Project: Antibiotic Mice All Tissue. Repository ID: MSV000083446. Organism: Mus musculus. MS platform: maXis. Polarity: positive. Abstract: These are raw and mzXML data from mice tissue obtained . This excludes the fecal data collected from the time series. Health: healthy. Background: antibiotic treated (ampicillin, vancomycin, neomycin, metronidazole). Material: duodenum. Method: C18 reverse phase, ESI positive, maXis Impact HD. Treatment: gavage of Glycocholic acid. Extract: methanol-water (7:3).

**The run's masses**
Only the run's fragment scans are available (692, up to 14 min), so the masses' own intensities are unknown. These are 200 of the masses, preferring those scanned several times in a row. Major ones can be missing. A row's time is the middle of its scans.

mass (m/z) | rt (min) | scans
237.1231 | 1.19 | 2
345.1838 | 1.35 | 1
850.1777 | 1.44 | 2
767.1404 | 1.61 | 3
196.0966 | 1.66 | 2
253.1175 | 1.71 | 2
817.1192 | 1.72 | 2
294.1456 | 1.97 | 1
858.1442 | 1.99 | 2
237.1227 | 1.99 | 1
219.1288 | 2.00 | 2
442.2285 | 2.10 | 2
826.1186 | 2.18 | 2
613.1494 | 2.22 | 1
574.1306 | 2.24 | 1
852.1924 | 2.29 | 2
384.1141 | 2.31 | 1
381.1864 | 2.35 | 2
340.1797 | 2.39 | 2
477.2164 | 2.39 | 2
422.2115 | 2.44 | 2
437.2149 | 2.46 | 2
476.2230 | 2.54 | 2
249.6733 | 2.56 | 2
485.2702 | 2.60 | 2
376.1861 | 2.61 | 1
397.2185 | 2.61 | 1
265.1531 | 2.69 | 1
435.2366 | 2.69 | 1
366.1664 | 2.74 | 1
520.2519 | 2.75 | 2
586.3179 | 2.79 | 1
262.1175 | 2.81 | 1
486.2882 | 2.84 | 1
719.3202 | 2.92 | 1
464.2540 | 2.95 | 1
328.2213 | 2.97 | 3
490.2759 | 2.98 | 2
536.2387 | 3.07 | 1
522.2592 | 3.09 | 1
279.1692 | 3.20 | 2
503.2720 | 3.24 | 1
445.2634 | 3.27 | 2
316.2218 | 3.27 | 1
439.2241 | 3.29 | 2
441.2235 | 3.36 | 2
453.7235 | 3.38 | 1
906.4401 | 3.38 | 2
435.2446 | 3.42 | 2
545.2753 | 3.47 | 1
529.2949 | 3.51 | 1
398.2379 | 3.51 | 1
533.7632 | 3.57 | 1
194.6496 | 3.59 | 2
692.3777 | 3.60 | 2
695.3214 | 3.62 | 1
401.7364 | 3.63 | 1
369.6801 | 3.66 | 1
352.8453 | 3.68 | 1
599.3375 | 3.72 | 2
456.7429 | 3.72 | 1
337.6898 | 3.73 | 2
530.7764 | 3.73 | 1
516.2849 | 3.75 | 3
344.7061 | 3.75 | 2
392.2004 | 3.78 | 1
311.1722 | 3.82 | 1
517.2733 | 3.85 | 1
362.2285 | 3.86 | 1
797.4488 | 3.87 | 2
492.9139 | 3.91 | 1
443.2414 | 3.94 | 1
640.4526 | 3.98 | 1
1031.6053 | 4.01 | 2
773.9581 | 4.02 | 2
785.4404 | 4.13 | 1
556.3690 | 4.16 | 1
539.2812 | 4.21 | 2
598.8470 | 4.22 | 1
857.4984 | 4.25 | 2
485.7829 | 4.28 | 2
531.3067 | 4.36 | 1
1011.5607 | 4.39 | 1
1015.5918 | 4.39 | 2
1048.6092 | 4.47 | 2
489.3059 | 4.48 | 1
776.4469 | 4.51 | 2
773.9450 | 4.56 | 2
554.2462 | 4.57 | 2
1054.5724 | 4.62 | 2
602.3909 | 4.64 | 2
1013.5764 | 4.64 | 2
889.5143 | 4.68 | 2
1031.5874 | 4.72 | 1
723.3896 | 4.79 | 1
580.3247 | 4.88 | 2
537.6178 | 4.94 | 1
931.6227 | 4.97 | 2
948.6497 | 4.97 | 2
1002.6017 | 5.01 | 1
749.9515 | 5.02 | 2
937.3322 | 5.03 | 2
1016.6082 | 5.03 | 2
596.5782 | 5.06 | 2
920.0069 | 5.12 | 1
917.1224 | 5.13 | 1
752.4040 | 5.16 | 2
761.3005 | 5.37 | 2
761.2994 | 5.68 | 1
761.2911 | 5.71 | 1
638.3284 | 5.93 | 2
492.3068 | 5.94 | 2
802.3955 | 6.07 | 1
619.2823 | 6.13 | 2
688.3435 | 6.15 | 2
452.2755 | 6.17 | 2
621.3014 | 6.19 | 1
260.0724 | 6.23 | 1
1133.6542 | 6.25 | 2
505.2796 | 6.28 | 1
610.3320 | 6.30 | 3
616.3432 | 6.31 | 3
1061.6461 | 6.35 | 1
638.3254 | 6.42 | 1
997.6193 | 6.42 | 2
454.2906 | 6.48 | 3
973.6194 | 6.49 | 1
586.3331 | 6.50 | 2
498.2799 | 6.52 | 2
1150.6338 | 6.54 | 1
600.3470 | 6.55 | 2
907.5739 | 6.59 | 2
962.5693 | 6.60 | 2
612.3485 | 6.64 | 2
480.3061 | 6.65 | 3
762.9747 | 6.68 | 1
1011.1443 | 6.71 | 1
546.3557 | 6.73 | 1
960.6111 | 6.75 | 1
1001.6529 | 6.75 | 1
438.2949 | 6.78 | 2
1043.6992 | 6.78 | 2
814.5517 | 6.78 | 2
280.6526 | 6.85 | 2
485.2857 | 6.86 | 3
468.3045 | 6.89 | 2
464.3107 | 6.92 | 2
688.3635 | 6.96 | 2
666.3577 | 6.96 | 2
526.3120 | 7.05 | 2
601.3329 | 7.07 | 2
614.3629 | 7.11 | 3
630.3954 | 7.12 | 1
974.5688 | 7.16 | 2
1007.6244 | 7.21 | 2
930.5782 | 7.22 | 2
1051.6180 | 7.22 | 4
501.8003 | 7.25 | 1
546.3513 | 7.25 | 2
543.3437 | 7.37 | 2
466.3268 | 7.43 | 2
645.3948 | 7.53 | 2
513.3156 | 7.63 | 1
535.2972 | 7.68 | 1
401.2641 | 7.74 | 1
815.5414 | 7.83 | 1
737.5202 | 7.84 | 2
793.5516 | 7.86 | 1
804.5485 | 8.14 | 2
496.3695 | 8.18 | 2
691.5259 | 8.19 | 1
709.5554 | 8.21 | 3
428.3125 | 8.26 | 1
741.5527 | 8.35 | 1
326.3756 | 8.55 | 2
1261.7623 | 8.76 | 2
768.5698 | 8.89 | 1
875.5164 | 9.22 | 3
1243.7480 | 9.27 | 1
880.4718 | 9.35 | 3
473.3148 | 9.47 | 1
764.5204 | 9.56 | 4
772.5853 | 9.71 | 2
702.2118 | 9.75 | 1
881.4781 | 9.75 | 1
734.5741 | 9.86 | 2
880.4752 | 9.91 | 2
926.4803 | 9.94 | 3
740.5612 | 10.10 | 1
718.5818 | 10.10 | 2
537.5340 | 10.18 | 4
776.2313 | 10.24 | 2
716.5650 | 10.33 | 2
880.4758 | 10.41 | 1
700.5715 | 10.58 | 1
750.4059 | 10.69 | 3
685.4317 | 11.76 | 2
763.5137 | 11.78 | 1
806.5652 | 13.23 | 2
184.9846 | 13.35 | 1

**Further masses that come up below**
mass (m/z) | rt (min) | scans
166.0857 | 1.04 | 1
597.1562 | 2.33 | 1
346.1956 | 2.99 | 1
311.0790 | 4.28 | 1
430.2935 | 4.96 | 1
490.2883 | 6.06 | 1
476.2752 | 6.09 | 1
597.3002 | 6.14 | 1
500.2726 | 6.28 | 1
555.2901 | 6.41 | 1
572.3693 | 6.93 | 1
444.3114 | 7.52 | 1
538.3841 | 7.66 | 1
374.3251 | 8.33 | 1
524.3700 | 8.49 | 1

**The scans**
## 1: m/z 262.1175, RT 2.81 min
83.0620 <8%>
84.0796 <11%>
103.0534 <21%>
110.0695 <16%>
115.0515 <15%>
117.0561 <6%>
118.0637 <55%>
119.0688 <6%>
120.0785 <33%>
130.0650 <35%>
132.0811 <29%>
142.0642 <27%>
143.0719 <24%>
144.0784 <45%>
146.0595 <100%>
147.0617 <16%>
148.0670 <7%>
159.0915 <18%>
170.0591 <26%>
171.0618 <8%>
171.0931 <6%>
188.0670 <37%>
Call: Tentatively Glycyl-tryptophan, NCC(=O)NC(Cc1c[nH]c2ccccc12)C(=O)O or a related isomer (C13H15N3O3, [M+H]+). Confidence 0.69. Class: Carboxylic acids and derivatives.
Annotated peaks: m/z 84.0796 C5H10N+ (loss of C8H6N2O3); m/z 103.0534 C8H7+ (loss of C5H9N3O3); m/z 118.0637 C8H8N+ (loss of C5H8N2O3); m/z 130.0650 C9H8N+ (loss of C4H8N2O3); m/z 142.0642 C10H8N+ (loss of C3H8N2O3); m/z 143.0719 C10H9N+•; m/z 146.0595 C9H8NO+ (loss of C4H8N2O2); m/z 159.0915 C10H11N2+ (loss of C3H5NO3); m/z 170.0591 C11H8NO+ (loss of C2H8N2O2)

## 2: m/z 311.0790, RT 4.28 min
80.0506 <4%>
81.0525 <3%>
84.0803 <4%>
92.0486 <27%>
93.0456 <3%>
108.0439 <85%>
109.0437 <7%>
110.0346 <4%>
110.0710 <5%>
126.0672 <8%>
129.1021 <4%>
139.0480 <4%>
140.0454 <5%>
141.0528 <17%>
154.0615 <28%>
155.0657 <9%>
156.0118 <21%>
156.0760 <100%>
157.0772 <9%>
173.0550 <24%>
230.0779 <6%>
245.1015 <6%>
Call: [M+H]+ of C12H14N4O4S. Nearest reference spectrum Sulfadimethoxine, O=S(=O)(Nc1cc(OC)nc(OC)n1)c1ccc(N)cc1; the fit is partial, so an isomer is as likely. The isomer Sulfadoxine (COc1ncnc(NS(=O)(=O)c2ccc(N)cc2)c1OC) fits about as well. Compound class: Benzenoids / Benzene and substituted derivatives.
Annotated peaks: m/z 92.0486 C6H6N+; m/z 108.0439 C6H6NO+; m/z 140.0454 C5H6N3O2+ (loss of C7H9NO2S); m/z 141.0528 C5H7N3O2+•; m/z 154.0615 C8H10O3+•; m/z 156.0760 C6H10N3O2+ (loss of C6H5NO2S); m/z 173.0550 C6H9N2O4+ (loss of C6H6N2S); m/z 245.1015 C12H13N4O2+ (loss of H2O2S)

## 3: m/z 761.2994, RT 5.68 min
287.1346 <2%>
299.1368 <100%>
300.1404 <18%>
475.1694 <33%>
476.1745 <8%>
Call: Tentatively Bilirubin glucuronide, C=CC1=C(C)C(=Cc2[nH]c(Cc3[nH]c(C=C4NC(=O)C(C)=C4C=C)c(C)c3CCC(=O)O)c(CCC(=O)OC3OC(C(=O)O)C(O)C(O)C3O)c2C)NC1=O or a related isomer (C39H44N4O12, [M+H]+). Confidence 0.53. Class: Tetrapyrroles and derivatives.
Annotated peaks: m/z 299.1368 C17H19N2O3+; m/z 475.1694 C23H27N2O9+
Possible structures for C39H44N4O12 [M+H]+ (probability): Bilirubin glucuronide, C=CC1=C(C)C(=Cc2[nH]c(Cc3[nH]c(C=C4NC(=O)C(C)=C4C=C)c(C)c3CCC(=O)O)c(CCC(=O)OC3OC(C(=O)O)C(O)C(O)C3O)c2C)NC1=O: 23%; mono(glucosyluronic acid)bilirubin, C=CC1=C(C)C(=Cc2[nH]c(Cc3[nH]c(C=C4NC(=O)C(C)=C4C=C)c(C)c3CCC(=O)OC3OC(C(=O)O)C(O)C(O)C3O)c(CCC(=O)O)c2C)NC1=O: 21%; C=CC1=C(C)C(=Cc2[nH]c(Cc3[nH]c(C=C4NC(=O)C(C)=C4C=C)c(C)c3CCC(=O)O)c(CCC(=O)OC3C(O)C(O)OC(C(=O)O)C3O)c2C)NC1=O: 3%; C=CC1=C(C)C(=Cc2[nH]c(Cc3[nH]c(C=C4NC(=O)C(C)=C4C=C)c(C)c3CCC(=O)O)c(CCC(=O)OC3C(O)OC(C(=O)O)C(O)C3O)c2C)NC1=O: 3%; none of these: 50%

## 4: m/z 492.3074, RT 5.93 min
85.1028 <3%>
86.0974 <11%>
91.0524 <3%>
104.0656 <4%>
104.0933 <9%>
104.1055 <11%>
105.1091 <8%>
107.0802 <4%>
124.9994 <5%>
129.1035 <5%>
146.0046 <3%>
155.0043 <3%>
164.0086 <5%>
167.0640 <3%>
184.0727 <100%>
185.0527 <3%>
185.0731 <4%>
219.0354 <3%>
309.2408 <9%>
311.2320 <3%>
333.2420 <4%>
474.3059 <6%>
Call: [M+H]+ of LPC 16:2, C24H46NO7P (rule-based lipid annotation).
Annotated peaks: m/z 104.1055 C5H14NO+; m/z 124.9994 C2H6O4P+; m/z 184.0727 C5H15NO4P+; m/z 309.2408 C19H33O3+ (loss of C5H14NO4P); m/z 333.2420 C21H33O3+

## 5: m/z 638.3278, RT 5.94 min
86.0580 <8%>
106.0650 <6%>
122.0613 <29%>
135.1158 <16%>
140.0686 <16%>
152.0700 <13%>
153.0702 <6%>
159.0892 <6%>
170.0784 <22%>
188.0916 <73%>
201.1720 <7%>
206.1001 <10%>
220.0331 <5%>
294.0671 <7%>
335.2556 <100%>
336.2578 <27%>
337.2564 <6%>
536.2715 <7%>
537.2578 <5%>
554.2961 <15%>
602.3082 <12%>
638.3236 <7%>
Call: [M+H]+ of C29H52NO12P; probably Hexosyl LPE 18:3, CCC=CCC=CCC=CCCCCCCCC(=O)OC(CO)COP(=O)(O)OCCNC1OC(CO)C(O)C(O)C1O or a near isomer. Confidence 0.76. Class: Glycerophospholipids.
Annotated peaks: m/z 106.0650 C7H8N+; m/z 135.1158 C10H15+; m/z 152.0700 C8H10NO2+; m/z 188.0916 C8H14NO4+; m/z 335.2556 C21H35O3+; m/z 337.2564 C17H37O6+; m/z 537.2578 C28H42O8P+; m/z 638.3236 C29H53NO12P+ (precursor)
Possible structures for C29H52NO12P [M+H]+ (probability): Hexosyl LPE 18:3, CCC=CCC=CCC=CCCCCCCCC(=O)OC(CO)COP(=O)(O)OCCNC1OC(CO)C(O)C(O)C1O: 47%; none of these: 53%

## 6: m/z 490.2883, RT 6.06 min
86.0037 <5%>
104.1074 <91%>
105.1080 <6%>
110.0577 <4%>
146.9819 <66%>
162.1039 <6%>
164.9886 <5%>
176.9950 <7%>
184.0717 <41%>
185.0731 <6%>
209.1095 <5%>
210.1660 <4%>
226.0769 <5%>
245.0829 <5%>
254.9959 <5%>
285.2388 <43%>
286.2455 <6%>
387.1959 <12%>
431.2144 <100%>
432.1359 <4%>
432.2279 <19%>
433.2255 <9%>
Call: Tentatively the lipid LPC 14:0 (C22H46NO7P, [M+Na]+). This scan alone may not settle the call. Confidence 0.55.
Annotated peaks: m/z 104.1074 C5H14NO+; m/z 110.0577 C4H9NNaO+; m/z 146.9819 C2H5NaO4P+; m/z 431.2144 C19H37NaO7P+ (loss of C3H9N)

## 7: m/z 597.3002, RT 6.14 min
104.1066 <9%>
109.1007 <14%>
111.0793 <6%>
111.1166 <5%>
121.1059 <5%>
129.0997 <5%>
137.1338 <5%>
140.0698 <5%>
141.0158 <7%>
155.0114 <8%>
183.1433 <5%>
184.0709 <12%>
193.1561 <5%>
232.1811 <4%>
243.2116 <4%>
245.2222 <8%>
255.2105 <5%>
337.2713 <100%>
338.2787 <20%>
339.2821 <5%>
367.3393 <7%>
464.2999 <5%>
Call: Tentatively the lipid LPI 18:2 (C27H49O12P, [M+H]+). This scan alone may not settle the call. Confidence 0.61.
Annotated peaks: m/z 109.1007 C8H13+; m/z 111.0793 C7H11O+; m/z 111.1166 C8H15+; m/z 337.2713 C21H37O3+

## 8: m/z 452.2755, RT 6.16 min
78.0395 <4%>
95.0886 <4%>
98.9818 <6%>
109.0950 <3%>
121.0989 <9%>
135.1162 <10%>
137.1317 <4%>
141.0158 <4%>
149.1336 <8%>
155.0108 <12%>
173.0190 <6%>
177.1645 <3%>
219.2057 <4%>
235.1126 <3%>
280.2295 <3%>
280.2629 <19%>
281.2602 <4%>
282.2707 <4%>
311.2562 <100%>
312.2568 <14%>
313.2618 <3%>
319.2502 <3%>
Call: lysophosphatidylethanolamine; LPE 16:1; C21H42NO7P; [M+H]+.
Annotated peaks: m/z 135.1162 C10H15+; m/z 173.0190 C3H10O6P+; m/z 280.2629 C18H34NO+ (loss of C3H9O6P); m/z 311.2562 C19H35O3+ (loss of C2H8NO4P)

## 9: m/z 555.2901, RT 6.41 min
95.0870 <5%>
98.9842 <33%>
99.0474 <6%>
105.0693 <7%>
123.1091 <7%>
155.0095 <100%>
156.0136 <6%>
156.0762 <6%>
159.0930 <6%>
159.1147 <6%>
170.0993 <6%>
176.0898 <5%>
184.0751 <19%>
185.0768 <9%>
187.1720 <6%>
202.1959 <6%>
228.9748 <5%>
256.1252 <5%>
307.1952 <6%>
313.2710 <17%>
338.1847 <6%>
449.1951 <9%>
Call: Probably LPI 16:0, C25H49O12P, as [M+H-H2O]+. This scan alone may not settle the call. Confidence 0.70.
Annotated peaks: m/z 98.9842 H4O4P+; m/z 105.0693 C8H9+; m/z 155.0095 C3H8O5P+; m/z 313.2710 C19H37O3+

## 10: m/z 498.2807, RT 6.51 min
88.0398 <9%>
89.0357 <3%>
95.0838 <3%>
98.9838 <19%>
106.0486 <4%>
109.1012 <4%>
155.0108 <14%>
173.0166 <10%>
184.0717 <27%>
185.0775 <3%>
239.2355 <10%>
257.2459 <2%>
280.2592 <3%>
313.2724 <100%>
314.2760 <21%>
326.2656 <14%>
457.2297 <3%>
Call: Probably LPS 16:0, C22H44NO9P, as [M+H]+. Confidence 0.74.
Annotated peaks: m/z 88.0398 C3H6NO2+; m/z 98.9838 H4O4P+; m/z 109.1012 C8H13+; m/z 184.0717 C5H15NO4P+; m/z 239.2355 C16H31O+; m/z 313.2724 C19H37O3+ (loss of C3H8NO6P)

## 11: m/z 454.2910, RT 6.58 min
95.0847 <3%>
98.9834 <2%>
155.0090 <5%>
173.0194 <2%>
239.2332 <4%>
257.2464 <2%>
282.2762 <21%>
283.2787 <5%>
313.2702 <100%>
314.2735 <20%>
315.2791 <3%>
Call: LPE 16:0, C21H44NO7P, [M+H]+; lysophosphatidylethanolamine by its class-specific fragments. The spectrum gives chain length, not branching or attachment site.
Annotated peaks: m/z 155.0090 C3H8O5P+

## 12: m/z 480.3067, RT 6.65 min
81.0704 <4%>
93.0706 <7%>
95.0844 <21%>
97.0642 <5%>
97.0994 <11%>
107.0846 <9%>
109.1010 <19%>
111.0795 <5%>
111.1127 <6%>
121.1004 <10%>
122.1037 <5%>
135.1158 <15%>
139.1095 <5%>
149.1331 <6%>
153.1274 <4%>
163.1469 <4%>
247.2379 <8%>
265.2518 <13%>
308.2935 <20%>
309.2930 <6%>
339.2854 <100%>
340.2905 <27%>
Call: [M+H]+ of LPE 18:1, C23H46NO7P (rule-based lipid annotation). Double-bond position and branching are not determined.
Annotated peaks: m/z 81.0704 C6H9+; m/z 95.0844 C7H11+; m/z 97.0642 C6H9O+; m/z 107.0846 C8H11+; m/z 109.1010 C8H13+; m/z 111.0795 C7H11O+; m/z 121.1004 C9H13+; m/z 135.1158 C10H15+; m/z 265.2518 C18H33O+; m/z 308.2935 C20H38NO+ (loss of C3H9O6P)

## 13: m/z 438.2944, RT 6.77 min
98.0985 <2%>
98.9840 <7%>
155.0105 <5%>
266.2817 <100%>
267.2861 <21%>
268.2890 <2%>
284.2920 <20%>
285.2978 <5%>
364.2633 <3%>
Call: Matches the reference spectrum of LPE O-16:1: C21H44NO6P, ion [M+H]+. The chain is known only by its carbons and double bonds. Class: ether lysophosphatidylethanolamine.
Annotated peaks: m/z 98.9840 H4O4P+; m/z 155.0105 C3H8O5P+; m/z 266.2817 C18H36N+ (loss of C3H9O6P)

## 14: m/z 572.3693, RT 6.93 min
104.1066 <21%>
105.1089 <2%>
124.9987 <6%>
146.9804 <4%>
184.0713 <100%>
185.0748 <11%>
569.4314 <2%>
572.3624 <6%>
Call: Tentatively the lipid LPC 22:4 (C30H54NO7P, [M+H]+). Confidence 0.52.
Annotated peaks: m/z 104.1066 C5H14NO+; m/z 124.9987 C2H6O4P+; m/z 572.3624 C30H55NO7P+ (precursor)

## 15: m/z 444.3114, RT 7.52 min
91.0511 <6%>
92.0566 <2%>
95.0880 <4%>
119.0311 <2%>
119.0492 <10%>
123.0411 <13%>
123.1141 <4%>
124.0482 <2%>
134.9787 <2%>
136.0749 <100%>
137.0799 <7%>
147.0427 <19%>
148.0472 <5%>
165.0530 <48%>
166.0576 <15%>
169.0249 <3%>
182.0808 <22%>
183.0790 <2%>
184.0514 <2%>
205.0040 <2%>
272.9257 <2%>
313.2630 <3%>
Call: C27H41NO4, seen as [M+H]+: FA 18:2 amide of tyrosine. The chain is known only by its carbons and double bonds. (N-acyl amide).
Annotated peaks: m/z 119.0492 C8H7O+; m/z 136.0749 C8H10NO+; m/z 147.0427 C9H7O2+; m/z 165.0530 C9H9O3+; m/z 182.0808 C9H12NO3+; m/z 183.0790 C13H11O+

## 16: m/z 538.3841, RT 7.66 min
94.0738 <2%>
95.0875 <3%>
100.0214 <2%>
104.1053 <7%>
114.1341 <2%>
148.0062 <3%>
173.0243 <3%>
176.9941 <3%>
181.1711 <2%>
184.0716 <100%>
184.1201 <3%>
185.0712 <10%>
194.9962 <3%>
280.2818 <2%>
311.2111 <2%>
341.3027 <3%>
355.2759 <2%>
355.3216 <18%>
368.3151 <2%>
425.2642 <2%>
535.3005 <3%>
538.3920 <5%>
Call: [M+H]+ of LPC 19:0, C27H56NO7P (rule-based lipid annotation).
Annotated peaks: m/z 184.0716 C5H15NO4P+; m/z 355.3216 C25H41N+•

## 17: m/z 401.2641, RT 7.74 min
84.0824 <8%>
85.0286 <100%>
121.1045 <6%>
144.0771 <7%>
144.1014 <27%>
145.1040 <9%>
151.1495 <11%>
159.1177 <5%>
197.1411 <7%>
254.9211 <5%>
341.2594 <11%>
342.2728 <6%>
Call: Tentatively the lipid MG 20:4 (C23H38O4, [M+Na]+). Another ion of the same compound would help confirm this. Confidence 0.63.
Annotated peaks: m/z 85.0286 C4H5O2+

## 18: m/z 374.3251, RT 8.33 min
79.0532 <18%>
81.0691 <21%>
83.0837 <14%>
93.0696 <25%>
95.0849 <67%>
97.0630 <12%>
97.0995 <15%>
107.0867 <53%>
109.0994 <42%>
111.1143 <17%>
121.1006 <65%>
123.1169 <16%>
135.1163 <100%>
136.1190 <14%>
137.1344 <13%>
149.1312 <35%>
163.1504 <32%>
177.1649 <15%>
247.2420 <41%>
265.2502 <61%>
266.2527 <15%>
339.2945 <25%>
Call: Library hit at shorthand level: MG 18:1 | C21H40O4 | [M+NH4]+. (monoacylglycerol).
Annotated peaks: m/z 79.0532 C6H7+; m/z 81.0691 C6H9+; m/z 93.0696 C7H9+; m/z 95.0849 C7H11+; m/z 121.1006 C9H13+; m/z 123.1169 C9H15+; m/z 135.1163 C10H15+; m/z 149.1312 C11H17+; m/z 265.2502 C18H33O+

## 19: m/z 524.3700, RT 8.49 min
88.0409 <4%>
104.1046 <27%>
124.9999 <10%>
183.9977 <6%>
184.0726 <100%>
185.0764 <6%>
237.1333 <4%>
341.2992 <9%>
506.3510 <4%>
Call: C26H54NO7P, seen as [M+H]+: LPC 18:0. The spectrum gives chain length, not branching or attachment site. Compound class: lysophosphatidylcholine.
Annotated peaks: m/z 124.9999 C2H6O4P+; m/z 184.0726 C5H15NO4P+

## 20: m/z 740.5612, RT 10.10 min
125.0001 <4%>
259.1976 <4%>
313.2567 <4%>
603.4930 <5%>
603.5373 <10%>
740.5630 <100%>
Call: [M+Na]+ of HexCer 34:0;O3, C40H79NO9. Another ion of the same compound would help confirm this. Confidence 0.93.

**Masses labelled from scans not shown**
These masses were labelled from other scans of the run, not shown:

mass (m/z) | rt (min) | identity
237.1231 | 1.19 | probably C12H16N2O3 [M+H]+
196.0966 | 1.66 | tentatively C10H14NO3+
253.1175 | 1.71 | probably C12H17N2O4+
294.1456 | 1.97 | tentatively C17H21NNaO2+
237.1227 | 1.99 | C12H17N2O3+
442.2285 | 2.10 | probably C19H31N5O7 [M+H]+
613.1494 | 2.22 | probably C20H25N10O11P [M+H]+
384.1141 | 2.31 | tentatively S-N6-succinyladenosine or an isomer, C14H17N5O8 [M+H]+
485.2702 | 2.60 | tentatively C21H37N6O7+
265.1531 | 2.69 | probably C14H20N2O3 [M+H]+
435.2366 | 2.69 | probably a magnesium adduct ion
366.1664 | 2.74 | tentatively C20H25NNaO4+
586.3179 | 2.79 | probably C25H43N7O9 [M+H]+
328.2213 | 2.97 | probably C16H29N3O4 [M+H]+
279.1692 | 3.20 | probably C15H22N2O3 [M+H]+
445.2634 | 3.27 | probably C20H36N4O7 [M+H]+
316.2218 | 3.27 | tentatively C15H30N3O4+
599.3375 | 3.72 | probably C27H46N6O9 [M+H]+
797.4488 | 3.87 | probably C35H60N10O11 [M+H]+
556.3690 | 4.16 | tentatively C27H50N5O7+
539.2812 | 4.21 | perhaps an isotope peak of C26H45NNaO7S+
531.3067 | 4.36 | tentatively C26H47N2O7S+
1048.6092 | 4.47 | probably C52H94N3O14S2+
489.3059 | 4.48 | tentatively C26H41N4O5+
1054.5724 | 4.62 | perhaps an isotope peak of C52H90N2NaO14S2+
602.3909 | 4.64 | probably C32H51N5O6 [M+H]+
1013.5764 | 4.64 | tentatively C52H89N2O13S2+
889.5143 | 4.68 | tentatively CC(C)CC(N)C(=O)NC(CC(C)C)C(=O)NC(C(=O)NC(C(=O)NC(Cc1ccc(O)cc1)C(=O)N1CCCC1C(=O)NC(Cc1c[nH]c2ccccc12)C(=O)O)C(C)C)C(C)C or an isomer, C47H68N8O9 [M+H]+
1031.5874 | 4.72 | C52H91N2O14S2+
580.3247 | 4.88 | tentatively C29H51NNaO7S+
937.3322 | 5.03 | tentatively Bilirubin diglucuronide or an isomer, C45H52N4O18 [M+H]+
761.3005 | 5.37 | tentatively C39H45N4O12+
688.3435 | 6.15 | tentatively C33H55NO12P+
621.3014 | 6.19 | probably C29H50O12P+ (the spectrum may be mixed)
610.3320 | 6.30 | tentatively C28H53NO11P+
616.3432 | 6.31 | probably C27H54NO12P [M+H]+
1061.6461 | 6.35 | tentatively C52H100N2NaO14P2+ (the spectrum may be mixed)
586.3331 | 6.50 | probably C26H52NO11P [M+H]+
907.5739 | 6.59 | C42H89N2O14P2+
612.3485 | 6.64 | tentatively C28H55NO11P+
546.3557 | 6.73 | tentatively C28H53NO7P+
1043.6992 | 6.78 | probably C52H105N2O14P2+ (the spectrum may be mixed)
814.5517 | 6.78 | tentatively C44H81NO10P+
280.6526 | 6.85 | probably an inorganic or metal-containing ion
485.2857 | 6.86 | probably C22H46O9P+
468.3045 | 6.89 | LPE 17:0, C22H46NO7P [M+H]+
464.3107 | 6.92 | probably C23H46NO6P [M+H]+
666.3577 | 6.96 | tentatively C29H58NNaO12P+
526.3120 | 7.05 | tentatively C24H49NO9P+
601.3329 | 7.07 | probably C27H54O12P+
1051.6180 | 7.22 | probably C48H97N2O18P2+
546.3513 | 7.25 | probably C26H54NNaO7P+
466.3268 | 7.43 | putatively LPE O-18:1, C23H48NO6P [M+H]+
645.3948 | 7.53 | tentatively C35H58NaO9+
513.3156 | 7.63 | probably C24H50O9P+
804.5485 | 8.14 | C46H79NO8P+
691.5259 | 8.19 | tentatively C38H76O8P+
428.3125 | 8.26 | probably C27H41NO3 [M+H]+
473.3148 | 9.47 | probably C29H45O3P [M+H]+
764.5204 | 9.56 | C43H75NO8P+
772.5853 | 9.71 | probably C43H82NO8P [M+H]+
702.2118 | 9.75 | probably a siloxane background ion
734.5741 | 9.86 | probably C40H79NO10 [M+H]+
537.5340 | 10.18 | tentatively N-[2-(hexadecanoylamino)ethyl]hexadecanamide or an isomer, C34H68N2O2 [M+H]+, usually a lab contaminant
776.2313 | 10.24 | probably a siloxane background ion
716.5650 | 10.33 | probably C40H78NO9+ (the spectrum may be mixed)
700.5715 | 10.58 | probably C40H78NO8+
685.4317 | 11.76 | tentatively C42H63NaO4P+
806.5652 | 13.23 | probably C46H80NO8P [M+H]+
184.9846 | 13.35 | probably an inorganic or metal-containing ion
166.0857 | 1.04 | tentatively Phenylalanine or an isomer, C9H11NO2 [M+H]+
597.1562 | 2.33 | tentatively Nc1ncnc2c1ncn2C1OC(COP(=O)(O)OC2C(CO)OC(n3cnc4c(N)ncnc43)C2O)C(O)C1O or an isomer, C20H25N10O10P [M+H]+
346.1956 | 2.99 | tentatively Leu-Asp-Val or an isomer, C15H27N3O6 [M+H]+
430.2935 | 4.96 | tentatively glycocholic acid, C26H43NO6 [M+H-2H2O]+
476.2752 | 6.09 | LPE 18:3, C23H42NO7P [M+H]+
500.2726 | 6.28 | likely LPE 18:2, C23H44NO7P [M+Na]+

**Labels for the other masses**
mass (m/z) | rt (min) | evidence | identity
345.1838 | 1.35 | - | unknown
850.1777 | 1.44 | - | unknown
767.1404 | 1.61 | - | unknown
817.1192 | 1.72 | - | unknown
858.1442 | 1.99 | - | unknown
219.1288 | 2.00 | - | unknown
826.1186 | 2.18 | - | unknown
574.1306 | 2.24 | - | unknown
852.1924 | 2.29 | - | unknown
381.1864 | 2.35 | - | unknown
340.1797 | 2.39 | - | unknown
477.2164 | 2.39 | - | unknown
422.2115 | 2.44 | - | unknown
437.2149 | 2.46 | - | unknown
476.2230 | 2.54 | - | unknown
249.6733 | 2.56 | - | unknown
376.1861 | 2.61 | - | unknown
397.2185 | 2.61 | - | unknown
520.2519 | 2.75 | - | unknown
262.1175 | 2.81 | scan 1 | tentatively Glycyl-tryptophan or an isomer, C13H15N3O3 [M+H]+
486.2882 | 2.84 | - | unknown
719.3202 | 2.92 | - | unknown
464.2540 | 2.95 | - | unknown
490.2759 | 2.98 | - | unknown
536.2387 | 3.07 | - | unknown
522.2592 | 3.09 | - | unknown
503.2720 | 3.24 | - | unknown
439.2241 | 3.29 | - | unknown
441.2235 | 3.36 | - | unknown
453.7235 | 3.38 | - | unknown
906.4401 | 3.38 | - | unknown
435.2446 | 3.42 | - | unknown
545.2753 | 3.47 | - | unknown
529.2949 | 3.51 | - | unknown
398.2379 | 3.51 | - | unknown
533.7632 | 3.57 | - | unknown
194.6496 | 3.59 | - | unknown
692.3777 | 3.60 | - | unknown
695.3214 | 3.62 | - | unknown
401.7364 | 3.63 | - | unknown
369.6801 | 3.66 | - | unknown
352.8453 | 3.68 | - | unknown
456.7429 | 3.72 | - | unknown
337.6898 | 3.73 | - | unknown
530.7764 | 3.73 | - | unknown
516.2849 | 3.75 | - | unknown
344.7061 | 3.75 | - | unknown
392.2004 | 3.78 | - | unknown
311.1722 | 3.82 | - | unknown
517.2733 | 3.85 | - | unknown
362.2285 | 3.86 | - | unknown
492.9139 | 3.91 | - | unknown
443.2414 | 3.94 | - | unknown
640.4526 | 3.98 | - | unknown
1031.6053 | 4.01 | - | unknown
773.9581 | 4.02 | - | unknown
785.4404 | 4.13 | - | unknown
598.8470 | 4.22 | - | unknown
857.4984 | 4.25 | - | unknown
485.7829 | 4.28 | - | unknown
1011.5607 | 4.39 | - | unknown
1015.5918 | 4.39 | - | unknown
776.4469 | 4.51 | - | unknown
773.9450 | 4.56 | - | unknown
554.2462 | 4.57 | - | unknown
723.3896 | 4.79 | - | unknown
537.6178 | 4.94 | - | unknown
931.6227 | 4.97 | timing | probably [2M+H]+ of the molecule that gives 430.2935 (tentatively glycocholic acid)
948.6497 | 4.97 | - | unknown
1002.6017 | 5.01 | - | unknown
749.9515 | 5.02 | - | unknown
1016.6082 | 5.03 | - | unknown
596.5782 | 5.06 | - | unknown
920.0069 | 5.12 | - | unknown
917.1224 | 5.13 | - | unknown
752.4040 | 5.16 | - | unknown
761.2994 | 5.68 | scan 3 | tentatively Bilirubin glucuronide or an isomer, C39H44N4O12 [M+H]+
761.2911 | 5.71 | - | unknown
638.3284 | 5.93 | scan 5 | likely Hexosyl LPE 18:3 or an isomer, C29H52NO12P [M+H]+
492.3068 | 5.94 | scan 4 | LPC 16:2, C24H46NO7P [M+H]+
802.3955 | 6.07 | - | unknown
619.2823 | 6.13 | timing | probably [M+Na]+ of the molecule that gives 597.3002 (tentatively LPI 18:2)
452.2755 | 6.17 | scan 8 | LPE 16:1, C21H42NO7P [M+H]+
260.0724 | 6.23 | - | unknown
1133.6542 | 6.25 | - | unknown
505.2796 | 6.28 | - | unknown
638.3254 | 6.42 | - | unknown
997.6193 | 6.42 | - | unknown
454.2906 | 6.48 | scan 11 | LPE 16:0, C21H44NO7P [M+H]+
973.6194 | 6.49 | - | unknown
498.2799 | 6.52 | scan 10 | likely LPS 16:0, C22H44NO9P [M+H]+
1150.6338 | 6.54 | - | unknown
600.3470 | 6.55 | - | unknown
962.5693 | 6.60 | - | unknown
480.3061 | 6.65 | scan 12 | LPE 18:1, C23H46NO7P [M+H]+
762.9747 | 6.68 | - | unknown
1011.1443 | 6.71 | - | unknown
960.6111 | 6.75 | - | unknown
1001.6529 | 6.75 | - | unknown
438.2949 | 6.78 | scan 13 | putatively LPE O-16:1, C21H44NO6P [M+H]+
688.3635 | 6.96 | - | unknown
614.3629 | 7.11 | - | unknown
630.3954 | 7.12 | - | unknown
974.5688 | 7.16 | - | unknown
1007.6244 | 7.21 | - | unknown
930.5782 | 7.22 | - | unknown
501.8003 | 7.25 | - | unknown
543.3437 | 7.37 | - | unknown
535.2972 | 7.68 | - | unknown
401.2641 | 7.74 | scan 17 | tentatively MG 20:4, C23H38O4 [M+Na]+
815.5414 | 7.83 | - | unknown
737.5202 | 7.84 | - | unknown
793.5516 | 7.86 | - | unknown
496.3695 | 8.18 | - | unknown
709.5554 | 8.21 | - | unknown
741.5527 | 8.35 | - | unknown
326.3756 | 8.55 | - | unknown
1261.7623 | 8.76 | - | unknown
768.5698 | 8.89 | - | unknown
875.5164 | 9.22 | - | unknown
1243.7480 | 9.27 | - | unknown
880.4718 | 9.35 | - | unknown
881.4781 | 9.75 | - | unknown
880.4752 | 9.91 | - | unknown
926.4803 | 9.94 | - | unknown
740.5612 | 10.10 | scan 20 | likely HexCer 34:0;O3, C40H79NO9 [M+Na]+
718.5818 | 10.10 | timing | probably [M+H]+ of the molecule that gives 740.5612 (likely HexCer 34:0;O3)
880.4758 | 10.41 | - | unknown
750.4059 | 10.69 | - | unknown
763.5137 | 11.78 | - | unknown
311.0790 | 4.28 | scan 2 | tentatively Sulfadimethoxine or an isomer, C12H14N4O4S [M+H]+, often an added standard
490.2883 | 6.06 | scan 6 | tentatively LPC 14:0, C22H46NO7P [M+Na]+
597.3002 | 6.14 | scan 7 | tentatively LPI 18:2, C27H49O12P [M+H]+
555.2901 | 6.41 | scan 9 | likely LPI 16:0, C25H49O12P [M+H-H2O]+
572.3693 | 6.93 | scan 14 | tentatively LPC 22:4, C30H54NO7P [M+H]+
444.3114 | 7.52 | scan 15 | putatively FA 18:2 amide of tyrosine, C27H41NO4 [M+H]+
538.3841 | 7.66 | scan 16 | LPC 19:0, C27H56NO7P [M+H]+
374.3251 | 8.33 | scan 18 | putatively MG 18:1, C21H40O4 [M+NH4]+
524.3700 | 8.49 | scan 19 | putatively LPC 18:0, C26H54NO7P [M+H]+

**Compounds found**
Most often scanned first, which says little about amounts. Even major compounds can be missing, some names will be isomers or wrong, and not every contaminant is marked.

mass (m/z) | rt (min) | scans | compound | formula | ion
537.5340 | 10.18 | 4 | tentatively N-[2-(hexadecanoylamino)ethyl]hexadecanamide or an isomer, usually a lab contaminant | C34H68N2O2 | [M+H]+
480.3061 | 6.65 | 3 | LPE 18:1 | C23H46NO7P | [M+H]+
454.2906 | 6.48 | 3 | LPE 16:0 | C21H44NO7P | [M+H]+
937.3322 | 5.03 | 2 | tentatively Bilirubin diglucuronide or an isomer | C45H52N4O18 | [M+H]+
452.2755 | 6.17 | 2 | LPE 16:1 | C21H42NO7P | [M+H]+
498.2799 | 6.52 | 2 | likely LPS 16:0 | C22H44NO9P | [M+H]+
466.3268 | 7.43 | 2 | putatively LPE O-18:1 | C23H48NO6P | [M+H]+
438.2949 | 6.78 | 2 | putatively LPE O-16:1 | C21H44NO6P | [M+H]+
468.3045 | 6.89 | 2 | LPE 17:0 | C22H46NO7P | [M+H]+
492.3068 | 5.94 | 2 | LPC 16:2 | C24H46NO7P | [M+H]+
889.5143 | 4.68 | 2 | tentatively CC(C)CC(N)C(=O)NC(CC(C)C)C(=O)NC(C(=O)NC(C(=O)NC(Cc1ccc(O)cc1)C(=O)N1CCCC1C(=O)NC(Cc1c[nH]c2ccccc12)C(=O)O)C(C)C)C(C)C or an isomer | C47H68N8O9 | [M+H]+
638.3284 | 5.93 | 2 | likely Hexosyl LPE 18:3 or an isomer | C29H52NO12P | [M+H]+
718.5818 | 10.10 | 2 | likely HexCer 34:0;O3 | C40H79NO9 | probably [M+H]+
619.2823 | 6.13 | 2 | tentatively LPI 18:2 | C27H49O12P | probably [M+Na]+
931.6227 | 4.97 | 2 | tentatively glycocholic acid | C26H43NO6 | probably [2M+H]+
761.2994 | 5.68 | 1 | tentatively Bilirubin glucuronide or an isomer | C39H44N4O12 | [M+H]+
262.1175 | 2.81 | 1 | tentatively Glycyl-tryptophan or an isomer | C13H15N3O3 | [M+H]+
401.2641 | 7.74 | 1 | tentatively MG 20:4 | C23H38O4 | [M+Na]+
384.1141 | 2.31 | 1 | tentatively S-N6-succinyladenosine or an isomer | C14H17N5O8 | [M+H]+
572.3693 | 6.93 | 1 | tentatively LPC 22:4 | C30H54NO7P | [M+H]+
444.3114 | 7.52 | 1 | putatively FA 18:2 amide of tyrosine | C27H41NO4 | [M+H]+
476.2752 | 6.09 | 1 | LPE 18:3 | C23H42NO7P | [M+H]+
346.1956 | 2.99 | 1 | tentatively Leu-Asp-Val or an isomer | C15H27N3O6 | [M+H]+
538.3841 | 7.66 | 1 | LPC 19:0 | C27H56NO7P | [M+H]+
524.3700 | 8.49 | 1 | putatively LPC 18:0 | C26H54NO7P | [M+H]+
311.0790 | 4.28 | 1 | tentatively Sulfadimethoxine or an isomer, often an added standard | C12H14N4O4S | [M+H]+
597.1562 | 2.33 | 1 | tentatively Nc1ncnc2c1ncn2C1OC(COP(=O)(O)OC2C(CO)OC(n3cnc4c(N)ncnc43)C2O)C(O)C1O or an isomer | C20H25N10O10P | [M+H]+
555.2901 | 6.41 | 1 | likely LPI 16:0 | C25H49O12P | [M+H-H2O]+
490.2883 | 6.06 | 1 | tentatively LPC 14:0 | C22H46NO7P | [M+Na]+
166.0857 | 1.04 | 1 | tentatively Phenylalanine or an isomer | C9H11NO2 | [M+H]+
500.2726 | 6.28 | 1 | likely LPE 18:2 | C23H44NO7P | [M+Na]+
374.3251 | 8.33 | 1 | putatively MG 18:1 | C21H40O4 | [M+NH4]+